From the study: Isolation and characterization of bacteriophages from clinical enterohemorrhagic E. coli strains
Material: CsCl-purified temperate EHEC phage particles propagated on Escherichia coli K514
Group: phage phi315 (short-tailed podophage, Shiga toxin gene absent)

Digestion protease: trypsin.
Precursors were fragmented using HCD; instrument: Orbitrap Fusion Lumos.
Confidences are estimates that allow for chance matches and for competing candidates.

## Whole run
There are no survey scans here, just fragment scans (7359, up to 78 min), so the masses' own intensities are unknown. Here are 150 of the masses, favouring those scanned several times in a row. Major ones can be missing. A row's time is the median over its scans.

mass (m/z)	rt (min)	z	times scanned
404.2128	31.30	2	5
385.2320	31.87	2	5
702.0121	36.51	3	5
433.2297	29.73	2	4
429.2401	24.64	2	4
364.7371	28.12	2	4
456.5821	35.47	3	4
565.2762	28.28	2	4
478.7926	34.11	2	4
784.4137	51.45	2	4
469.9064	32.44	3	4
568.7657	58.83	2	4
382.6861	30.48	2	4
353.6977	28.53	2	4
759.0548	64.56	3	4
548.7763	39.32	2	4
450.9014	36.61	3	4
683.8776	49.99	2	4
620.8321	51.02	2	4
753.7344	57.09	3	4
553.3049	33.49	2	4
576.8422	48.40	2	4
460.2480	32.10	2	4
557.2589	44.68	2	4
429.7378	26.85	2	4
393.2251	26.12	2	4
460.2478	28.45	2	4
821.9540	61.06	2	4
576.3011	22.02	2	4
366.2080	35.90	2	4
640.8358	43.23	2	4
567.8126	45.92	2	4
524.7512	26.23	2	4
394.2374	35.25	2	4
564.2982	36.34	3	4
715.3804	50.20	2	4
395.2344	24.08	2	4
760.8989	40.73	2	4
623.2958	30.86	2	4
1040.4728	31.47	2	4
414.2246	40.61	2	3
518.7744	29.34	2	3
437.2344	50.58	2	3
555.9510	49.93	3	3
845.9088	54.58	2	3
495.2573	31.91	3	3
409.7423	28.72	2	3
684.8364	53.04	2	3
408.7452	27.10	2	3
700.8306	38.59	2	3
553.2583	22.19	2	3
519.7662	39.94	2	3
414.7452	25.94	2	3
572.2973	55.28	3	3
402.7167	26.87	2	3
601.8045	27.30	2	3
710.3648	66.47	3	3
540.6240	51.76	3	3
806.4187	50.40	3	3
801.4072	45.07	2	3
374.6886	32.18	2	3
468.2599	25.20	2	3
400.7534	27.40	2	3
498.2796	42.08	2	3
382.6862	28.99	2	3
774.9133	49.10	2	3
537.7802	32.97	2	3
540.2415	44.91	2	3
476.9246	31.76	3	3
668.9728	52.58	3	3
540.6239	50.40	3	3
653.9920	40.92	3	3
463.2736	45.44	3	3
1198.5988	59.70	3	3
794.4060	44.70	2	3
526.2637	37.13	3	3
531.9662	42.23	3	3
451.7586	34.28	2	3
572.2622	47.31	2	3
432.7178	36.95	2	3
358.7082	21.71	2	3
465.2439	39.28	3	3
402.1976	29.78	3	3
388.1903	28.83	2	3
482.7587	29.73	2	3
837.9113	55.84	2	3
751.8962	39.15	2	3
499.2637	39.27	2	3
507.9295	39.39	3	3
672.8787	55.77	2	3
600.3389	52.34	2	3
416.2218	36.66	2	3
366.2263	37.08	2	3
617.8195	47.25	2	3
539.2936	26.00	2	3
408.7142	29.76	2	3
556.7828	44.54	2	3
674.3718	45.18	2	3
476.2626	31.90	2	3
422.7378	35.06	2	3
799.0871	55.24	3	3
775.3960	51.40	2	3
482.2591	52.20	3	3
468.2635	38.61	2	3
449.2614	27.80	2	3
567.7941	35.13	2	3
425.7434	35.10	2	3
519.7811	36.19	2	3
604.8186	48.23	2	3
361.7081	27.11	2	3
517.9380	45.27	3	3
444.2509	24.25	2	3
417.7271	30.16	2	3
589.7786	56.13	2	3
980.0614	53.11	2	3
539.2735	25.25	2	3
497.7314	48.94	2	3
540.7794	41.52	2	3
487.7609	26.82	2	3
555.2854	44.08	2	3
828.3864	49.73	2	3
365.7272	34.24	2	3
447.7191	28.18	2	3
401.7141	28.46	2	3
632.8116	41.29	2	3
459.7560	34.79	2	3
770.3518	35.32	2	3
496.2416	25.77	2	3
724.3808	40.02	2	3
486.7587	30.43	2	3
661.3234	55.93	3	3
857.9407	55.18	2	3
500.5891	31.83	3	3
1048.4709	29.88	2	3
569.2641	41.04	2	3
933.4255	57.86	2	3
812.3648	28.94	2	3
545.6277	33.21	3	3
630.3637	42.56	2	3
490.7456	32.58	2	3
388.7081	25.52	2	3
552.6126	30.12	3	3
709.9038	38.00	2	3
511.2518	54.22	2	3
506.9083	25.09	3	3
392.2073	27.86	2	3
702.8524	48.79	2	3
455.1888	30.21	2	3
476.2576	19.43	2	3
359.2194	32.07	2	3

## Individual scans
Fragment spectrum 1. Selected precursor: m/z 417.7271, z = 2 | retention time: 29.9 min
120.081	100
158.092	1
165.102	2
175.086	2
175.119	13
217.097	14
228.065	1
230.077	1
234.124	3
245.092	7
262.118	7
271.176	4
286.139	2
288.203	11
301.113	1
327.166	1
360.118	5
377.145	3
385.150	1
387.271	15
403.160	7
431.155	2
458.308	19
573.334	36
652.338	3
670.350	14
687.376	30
Peak assignments:
175.119  y1 +R
288.203  y2 +I
387.271  y3 +V
458.308  y4 +A
573.334  y5 +D
687.376  y6 +N
262.118  b2 +FN
377.145  b3 +D
158.092  y1-NH3
271.176  y2-NH3
670.350  y6-NH3
245.092  b2-NH3
360.118  b3-NH3
431.155  b4-NH3
234.124  a2
230.077  ND internal
286.139  DAV internal
301.113  NDA internal
120.081  imm F
Peptide call: FNDAVIR (secure)

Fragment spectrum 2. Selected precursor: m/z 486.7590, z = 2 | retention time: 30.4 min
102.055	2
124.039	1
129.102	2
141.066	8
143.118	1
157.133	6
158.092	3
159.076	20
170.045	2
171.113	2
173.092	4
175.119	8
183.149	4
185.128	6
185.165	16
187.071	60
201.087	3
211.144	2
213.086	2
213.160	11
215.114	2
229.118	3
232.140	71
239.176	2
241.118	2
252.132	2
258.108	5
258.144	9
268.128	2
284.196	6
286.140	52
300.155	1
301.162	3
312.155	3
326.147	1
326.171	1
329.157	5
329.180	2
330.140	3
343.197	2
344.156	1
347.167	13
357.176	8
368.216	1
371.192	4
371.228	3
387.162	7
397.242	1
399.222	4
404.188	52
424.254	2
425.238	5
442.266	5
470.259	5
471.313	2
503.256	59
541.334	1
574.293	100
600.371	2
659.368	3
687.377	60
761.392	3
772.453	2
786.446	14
Peak assignments:
175.119  y1 +R
232.140  y2 +G
347.167  y3 +N(deam)
404.188  y4 +G
503.256  y5 +V
252.132  y5^2
574.293  y6 +A
687.377  y7 +L
786.446  y8 +V
187.071  b2 +GE
286.140  b3 +V
399.222  b4 +L
470.259  b5 +A
158.092  y1-NH3
215.114  y2-NH3
329.157  y3-H2O
330.140  y3-NH3
387.162  y4-NH3
268.128  b3-H2O
159.076  a2
258.144  a3
371.228  a4
442.266  a5
143.118  AV-CO internal
157.133  LA-CO internal
171.113  AV internal
185.128  LA internal
185.165  VL-CO internal
213.160  VL internal
229.118  EV internal
284.196  VLA internal
102.055  imm E
Peptide call: GEVLAVGN(deam)GR (secure)

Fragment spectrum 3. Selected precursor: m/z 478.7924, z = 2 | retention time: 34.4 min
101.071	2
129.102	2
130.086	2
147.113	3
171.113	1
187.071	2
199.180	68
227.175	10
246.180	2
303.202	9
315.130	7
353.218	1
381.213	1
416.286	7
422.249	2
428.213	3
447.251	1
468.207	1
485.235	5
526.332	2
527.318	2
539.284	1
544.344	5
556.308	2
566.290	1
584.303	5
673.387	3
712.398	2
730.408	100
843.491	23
Peak assignments:
147.113  y1 +K
246.180  y2 +V
303.202  y3 +G
416.286  y4 +L
544.344  y5 +Q
673.387  y6 +E
730.408  y7 +G
843.491  y8 +I
422.249  y8^2
227.175  b2 +II
129.102  y1-H2O
130.086  y1-NH3
527.318  y5-NH3
712.398  y7-H2O
199.180  a2
171.113  IG internal
187.071  GE internal
315.130  GEQ internal
428.213  IGEQ internal
101.071  imm Q
Peptide call: IIGEQLGVK (secure)

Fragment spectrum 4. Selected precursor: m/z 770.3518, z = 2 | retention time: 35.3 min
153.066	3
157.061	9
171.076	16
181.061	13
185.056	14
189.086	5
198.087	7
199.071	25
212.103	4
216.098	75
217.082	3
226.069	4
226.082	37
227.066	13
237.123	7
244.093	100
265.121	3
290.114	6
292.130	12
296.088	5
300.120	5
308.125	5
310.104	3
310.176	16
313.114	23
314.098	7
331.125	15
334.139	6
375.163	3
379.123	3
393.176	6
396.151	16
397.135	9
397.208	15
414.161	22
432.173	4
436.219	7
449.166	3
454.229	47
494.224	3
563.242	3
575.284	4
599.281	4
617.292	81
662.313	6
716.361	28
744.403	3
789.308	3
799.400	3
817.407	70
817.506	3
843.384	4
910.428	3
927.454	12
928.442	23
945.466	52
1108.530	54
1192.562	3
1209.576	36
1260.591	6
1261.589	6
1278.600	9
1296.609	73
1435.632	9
Peak assignments:
310.176  y2 +YK
397.208  y3 +S
454.229  y4 +G
617.292  y5 +Y
716.361  y6 +V
817.407  y7 +T
945.466  y8 +Q
1108.530  y9 +Y
1209.576  y10 +T
1296.609  y11 +S
244.093  b2 +NE
331.125  b3 +S
432.173  b4 +T
436.219  y4-H2O
599.281  y5-H2O
799.400  y7-H2O
927.454  y8-H2O
928.442  y8-NH3
1278.600  y11-H2O
226.082  b2-H2O
227.066  b2-NH3
313.114  b3-H2O
314.098  b3-NH3
414.161  b4-H2O
216.098  a2
171.076  ST-H2O internal
189.086  ST internal
199.071  ES-H2O internal
217.082  ES internal
290.114  YGS-H2O internal
292.130  YQ internal
308.125  YGS internal
375.163  TYQ-H2O internal
393.176  TYQ internal
494.224  TYQT internal
Peptide call: NESTYQTVYGSYK (secure)

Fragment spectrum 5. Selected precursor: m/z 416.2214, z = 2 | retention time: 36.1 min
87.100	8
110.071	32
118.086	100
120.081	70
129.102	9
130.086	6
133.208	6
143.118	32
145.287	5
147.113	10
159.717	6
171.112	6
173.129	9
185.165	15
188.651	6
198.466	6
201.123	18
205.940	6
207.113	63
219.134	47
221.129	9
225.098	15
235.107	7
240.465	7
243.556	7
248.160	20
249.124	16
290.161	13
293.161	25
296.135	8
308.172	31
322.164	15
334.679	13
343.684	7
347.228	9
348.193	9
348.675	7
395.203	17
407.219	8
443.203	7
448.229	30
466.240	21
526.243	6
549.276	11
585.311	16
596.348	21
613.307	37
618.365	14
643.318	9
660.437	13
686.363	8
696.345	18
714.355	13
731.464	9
Peak assignments:
118.086  y1 +V
219.134  y2 +T
171.112  b2 +GL
308.172  b3 +H
395.203  b4 +S
466.240  b5 +A
613.307  b6 +F
714.355  b7 +T
201.123  y2-H2O
348.193  y3-H2O
643.318  y6-H2O
322.164  y6-H2O^2
290.161  b3-H2O
448.229  b5-H2O
696.345  b7-H2O
348.675  b7-H2O^2
143.118  a2
585.311  a6
686.363  a7
407.219  precursor-H2O^2
221.129  FT-CO internal
225.098  HS internal
249.124  FT internal
296.135  HSA internal
443.203  HSAF internal
110.071  imm H
120.081  imm F
Peptide call: GLHSAFTV (secure)

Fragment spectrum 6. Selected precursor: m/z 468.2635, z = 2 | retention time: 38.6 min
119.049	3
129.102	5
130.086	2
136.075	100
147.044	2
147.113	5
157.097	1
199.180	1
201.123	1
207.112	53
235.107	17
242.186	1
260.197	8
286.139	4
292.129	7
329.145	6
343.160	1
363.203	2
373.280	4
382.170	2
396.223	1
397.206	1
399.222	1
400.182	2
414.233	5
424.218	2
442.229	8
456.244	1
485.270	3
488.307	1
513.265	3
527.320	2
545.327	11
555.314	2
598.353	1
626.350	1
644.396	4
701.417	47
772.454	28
Peak assignments:
147.113  y1 +K
260.197  y2 +I
373.280  y3 +I
488.307  y4 +D
545.327  y5 +G
644.396  y6 +V
701.417  y7 +G
772.454  y8 +A
235.107  b2 +YA
292.129  b3 +G
129.102  y1-H2O
130.086  y1-NH3
242.186  y2-H2O
527.320  y5-H2O
207.112  a2
157.097  GV internal
286.139  GDI internal
329.145  GVGD internal
399.222  GDII internal
136.075  imm Y
Peptide call: YAGVGDIIK (secure)

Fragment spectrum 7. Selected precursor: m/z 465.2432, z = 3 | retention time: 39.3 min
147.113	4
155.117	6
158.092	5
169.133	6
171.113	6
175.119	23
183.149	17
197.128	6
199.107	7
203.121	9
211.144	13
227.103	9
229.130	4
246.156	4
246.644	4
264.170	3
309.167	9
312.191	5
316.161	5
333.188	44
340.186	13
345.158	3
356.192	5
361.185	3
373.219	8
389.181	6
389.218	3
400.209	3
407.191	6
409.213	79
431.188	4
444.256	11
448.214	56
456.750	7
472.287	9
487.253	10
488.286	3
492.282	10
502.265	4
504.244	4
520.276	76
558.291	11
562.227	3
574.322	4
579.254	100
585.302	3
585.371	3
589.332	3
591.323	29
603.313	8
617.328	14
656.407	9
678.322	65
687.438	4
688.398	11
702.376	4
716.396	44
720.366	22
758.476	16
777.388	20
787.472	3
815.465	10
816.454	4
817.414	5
Peak assignments:
175.119  y1 +R
246.156  y2 +A
333.188  y3 +S
448.214  y4 +D
579.254  y5 +M
678.322  y6 +V
777.388  y7 +V
407.191  b3 +KYD
520.276  b4 +I
617.328  b5 +P
309.167  b5^2
716.396  b6 +V
815.465  b7 +V
158.092  y1-NH3
229.130  y2-NH3
316.161  y3-NH3
431.188  y4-NH3
562.227  y5-NH3
389.181  b3-H2O
502.265  b4-H2O
264.170  a2
492.282  a4
589.332  a5
688.398  a6
787.472  a7
169.133  PV-CO internal
183.149  IP-CO internal
197.128  PV internal
211.144  IP internal
Peptide call: KYDIPVVMDSAR (secure)

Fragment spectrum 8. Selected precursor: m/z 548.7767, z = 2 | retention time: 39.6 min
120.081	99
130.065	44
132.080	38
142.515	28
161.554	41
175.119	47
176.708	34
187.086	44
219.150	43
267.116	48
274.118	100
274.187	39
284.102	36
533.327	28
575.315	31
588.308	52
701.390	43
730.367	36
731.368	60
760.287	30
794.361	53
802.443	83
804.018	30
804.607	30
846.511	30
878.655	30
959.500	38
Peak assignments:
175.119  y1 +R
274.187  y2 +V
588.308  y5 +NAE
701.390  y6 +I
802.443  y7 +T
267.116  a2
120.081  imm F
Peptide call: M(ox)FTINAEVR (secure)

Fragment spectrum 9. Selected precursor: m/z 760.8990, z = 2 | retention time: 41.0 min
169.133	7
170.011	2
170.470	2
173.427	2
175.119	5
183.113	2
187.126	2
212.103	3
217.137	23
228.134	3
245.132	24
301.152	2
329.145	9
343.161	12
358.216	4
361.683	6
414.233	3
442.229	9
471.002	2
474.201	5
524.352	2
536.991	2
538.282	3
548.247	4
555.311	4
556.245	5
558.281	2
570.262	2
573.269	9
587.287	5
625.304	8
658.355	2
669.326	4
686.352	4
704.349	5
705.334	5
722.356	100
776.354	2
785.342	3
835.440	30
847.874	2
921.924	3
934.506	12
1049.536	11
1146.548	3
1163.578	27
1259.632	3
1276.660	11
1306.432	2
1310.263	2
Peak assignments:
175.119  y1 +R
625.304  y5
722.356  y6 +P
361.683  y6^2
835.440  y7 +L
934.506  y8 +V
1049.536  y9 +D
1163.578  y10 +N
1276.660  y11 +I
704.349  y12^2 +M
245.132  b2 +IM
358.216  b3 +I
587.287  b5 +ND
686.352  b6 +V
705.334  y6-NH3
1146.548  y10-NH3
1259.632  y11-NH3
570.262  b5-NH3
669.326  b6-NH3
217.137  a2
658.355  a6
228.134  IN internal
329.145  NDV internal
343.161  IND internal
442.229  INDV internal
474.201  MIND internal
548.247  PPTHD internal
Peptide call: IMINDVLPPTHDR (secure)

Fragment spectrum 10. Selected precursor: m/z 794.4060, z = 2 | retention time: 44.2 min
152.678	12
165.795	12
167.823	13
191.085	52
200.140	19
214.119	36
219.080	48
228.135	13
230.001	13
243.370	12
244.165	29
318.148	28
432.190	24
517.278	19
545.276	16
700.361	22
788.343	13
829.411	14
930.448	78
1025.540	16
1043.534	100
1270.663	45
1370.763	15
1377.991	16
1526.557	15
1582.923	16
Peak assignments:
244.165  y2 +PK
700.361  y6
829.411  y7 +E
930.448  y8 +T
1043.534  y9 +L
1270.663  y11 +NI
219.080  b2 +SM
318.148  b3 +V
432.190  b4 +N
545.276  b5 +I
191.085  a2
517.278  a5
200.140  NI-CO internal
214.119  VN internal
228.135  NI internal
Peptide call: SMVNILTEQQEAPK (secure)

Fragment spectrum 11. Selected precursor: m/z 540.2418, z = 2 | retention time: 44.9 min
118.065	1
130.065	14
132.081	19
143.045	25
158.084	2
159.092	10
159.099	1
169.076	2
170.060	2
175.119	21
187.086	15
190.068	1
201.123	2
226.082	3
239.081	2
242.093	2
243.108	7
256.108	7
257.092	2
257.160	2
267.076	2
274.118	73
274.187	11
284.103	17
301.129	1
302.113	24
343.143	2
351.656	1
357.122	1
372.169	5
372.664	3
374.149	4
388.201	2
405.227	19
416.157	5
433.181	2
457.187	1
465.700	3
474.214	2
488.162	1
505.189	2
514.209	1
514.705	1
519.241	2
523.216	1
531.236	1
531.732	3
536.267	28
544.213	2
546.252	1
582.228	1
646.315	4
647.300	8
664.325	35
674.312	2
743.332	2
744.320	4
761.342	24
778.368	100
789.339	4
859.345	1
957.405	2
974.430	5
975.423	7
Peak assignments:
175.119  y1 +R
274.187  y2 +V
405.227  y3 +M
536.267  y4 +M
664.325  y5 +Q
778.368  y6 +N
302.113  b2 +DW
416.157  b3 +N
544.213  b4 +Q
257.160  y2-NH3
388.201  y3-NH3
519.241  y4-NH3
647.300  y5-NH3
761.342  y6-NH3
474.214  y7-NH3^2
284.103  b2-H2O
274.118  a2
531.236  precursor-H2O^2
531.732  precursor-NH3^2
243.108  NQ internal
301.129  WN internal
374.149  NQM internal
505.189  NQMM internal
159.092  imm W
Peptide call: DWNQMMVR (secure)

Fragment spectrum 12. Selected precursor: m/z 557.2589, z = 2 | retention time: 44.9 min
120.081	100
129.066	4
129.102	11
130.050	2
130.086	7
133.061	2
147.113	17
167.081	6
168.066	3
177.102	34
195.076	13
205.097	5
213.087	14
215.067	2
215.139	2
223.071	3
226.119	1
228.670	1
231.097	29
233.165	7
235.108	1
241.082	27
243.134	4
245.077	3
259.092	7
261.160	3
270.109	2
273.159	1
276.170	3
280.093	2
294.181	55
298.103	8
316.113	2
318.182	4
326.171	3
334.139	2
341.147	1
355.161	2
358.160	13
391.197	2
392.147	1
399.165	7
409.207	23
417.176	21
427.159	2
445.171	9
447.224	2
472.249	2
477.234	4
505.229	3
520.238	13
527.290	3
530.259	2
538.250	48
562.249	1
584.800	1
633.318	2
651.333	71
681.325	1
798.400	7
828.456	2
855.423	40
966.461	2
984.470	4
Peak assignments:
147.113  y1 +K
294.181  y2 +F
409.207  y3 +D
538.250  y4 +E
651.333  y5 +I
326.171  y5^2
798.400  y6 +F
855.423  y7 +G
984.470  y8 +E
259.092  b2 +EE
316.113  b3 +G
129.102  y1-H2O
130.086  y1-NH3
276.170  y2-H2O
391.197  y3-H2O
520.238  y4-H2O
633.318  y5-H2O
966.461  y8-H2O
241.082  b2-H2O
298.103  b3-H2O
445.171  b4-H2O
231.097  a2
177.102  GF-CO internal
205.097  GF internal
215.139  IE-CO internal
233.165  FI-CO internal
243.134  IE internal
245.077  ED internal
261.160  FI internal
318.182  GFI internal
334.139  EGF internal
358.160  IED internal
392.147  EDF internal
447.224  EGFI internal
505.229  FIED internal
120.081  imm F
Peptide call: EEGFIEDFK (secure)

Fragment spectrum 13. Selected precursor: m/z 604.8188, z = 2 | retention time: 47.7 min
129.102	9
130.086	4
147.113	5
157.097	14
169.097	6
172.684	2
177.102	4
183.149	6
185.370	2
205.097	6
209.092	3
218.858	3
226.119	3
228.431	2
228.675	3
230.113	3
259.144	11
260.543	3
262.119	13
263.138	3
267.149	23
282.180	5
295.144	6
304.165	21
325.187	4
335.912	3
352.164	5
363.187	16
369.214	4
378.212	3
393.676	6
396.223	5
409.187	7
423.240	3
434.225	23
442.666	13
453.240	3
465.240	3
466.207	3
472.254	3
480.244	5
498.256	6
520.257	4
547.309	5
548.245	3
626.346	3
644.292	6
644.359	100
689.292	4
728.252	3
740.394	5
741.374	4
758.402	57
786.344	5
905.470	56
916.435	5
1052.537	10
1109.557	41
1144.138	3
Peak assignments:
147.113  y1 +K
363.187  y3 +SE
434.225  y4 +A
547.309  y5 +I
644.359  y6 +P
758.402  y7 +N
905.470  y8 +F
453.240  y8^2
1052.537  y9 +F
1109.557  y10 +G
157.097  b2 +VG
304.165  b3 +F
130.086  y1-NH3
626.346  y6-H2O
740.394  y7-H2O
741.374  y7-NH3
548.245  b5-NH3
129.102  a2
177.102  GF-CO internal
205.097  GF internal
262.119  FN internal
267.149  FF-CO internal
282.180  PIA internal
295.144  FF internal
325.187  NPI internal
352.164  GFF internal
369.214  PIAS internal
396.223  NPIA internal
409.187  FFN internal
466.207  GFFN internal
472.254  FNPI internal
498.256  PIASE internal
Peptide call: VGFFNPIASEK (secure)

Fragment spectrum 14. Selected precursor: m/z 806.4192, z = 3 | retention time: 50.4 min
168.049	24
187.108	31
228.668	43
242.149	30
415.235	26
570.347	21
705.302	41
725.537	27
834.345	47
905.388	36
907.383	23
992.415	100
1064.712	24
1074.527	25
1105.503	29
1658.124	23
Peak assignments:
705.302  y6
834.345  y7 +E
905.388  y8 +A
992.415  y9 +S
1105.503  y10 +I
242.149  b2 +LQ
Peptide call: LQTLGLTQGTVVTISAEGEDEQK (probable)

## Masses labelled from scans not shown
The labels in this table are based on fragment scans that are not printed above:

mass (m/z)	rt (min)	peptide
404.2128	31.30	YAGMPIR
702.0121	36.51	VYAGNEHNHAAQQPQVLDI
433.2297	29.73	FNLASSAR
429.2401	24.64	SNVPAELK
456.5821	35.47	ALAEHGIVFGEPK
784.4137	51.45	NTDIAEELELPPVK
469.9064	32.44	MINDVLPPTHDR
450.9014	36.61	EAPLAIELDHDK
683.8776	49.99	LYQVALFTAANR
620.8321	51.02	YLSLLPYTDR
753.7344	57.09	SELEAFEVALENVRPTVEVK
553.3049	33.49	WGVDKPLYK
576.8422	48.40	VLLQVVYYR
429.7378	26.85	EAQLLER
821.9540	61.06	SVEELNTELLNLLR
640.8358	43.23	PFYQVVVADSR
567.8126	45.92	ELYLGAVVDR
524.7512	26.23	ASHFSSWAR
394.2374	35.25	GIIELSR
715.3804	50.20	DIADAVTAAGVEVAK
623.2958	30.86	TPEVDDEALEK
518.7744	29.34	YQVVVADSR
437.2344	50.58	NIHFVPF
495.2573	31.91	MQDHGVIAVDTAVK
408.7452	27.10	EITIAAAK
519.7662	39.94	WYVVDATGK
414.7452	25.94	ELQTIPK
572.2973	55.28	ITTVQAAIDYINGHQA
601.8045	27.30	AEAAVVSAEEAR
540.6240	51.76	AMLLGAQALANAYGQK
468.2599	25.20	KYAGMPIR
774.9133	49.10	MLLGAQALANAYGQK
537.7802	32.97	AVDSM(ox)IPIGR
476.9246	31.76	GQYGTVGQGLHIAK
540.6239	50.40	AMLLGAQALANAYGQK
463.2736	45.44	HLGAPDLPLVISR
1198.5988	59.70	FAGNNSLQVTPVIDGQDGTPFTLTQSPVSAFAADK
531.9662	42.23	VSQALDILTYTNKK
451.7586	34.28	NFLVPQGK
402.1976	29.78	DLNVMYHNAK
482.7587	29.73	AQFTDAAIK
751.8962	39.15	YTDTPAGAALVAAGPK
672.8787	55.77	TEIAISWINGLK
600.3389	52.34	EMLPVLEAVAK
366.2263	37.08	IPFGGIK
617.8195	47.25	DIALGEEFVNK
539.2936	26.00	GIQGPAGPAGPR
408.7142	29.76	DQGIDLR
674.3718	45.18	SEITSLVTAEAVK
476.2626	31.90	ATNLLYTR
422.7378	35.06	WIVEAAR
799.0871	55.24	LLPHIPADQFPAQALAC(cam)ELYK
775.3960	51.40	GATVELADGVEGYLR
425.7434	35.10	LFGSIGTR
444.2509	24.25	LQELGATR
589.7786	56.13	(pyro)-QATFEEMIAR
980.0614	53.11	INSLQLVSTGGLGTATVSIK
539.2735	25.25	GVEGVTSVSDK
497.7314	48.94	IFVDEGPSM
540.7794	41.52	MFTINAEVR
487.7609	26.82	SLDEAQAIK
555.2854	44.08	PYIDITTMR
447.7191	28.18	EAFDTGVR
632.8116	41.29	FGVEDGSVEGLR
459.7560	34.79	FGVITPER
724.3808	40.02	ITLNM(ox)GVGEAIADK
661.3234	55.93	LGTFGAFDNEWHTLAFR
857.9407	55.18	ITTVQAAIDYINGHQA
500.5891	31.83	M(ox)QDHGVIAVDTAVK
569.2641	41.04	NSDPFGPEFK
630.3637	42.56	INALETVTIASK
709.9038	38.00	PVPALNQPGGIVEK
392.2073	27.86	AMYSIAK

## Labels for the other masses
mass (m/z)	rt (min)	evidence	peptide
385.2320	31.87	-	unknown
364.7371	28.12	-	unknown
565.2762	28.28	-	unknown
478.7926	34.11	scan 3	IIGEQLGVK
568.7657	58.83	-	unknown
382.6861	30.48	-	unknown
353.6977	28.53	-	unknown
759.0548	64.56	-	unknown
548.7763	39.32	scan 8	M(ox)FTINAEVR
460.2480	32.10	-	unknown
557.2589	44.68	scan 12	EEGFIEDFK
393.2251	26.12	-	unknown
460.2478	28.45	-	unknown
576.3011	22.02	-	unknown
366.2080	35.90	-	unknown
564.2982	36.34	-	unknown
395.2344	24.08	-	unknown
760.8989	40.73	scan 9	IMINDVLPPTHDR
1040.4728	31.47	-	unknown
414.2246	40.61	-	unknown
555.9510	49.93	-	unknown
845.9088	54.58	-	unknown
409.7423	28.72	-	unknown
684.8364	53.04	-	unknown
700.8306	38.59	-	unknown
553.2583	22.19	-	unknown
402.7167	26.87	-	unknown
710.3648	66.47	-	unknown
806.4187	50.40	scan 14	LQTLGLTQGTVVTISAEGEDEQK
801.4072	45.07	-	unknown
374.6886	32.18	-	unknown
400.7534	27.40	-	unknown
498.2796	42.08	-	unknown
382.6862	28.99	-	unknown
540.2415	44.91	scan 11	DWNQMMVR
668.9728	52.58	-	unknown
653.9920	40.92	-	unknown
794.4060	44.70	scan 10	SMVNILTEQQEAPK
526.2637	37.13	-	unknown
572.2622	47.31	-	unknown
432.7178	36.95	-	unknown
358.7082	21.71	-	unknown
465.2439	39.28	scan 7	KYDIPVVMDSAR
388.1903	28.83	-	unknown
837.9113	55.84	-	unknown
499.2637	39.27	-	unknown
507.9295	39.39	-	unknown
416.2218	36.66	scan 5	GLHSAFTV
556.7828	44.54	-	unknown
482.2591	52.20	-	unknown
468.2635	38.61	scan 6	YAGVGDIIK
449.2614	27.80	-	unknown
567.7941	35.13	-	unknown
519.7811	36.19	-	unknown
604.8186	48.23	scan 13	VGFFNPIASEK
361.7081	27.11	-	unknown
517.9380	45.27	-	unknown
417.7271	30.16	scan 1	FNDAVIR
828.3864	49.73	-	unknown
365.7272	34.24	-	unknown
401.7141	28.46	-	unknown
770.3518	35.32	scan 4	NESTYQTVYGSYK
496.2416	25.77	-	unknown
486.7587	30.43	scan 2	GEVLAVGN(deam)GR
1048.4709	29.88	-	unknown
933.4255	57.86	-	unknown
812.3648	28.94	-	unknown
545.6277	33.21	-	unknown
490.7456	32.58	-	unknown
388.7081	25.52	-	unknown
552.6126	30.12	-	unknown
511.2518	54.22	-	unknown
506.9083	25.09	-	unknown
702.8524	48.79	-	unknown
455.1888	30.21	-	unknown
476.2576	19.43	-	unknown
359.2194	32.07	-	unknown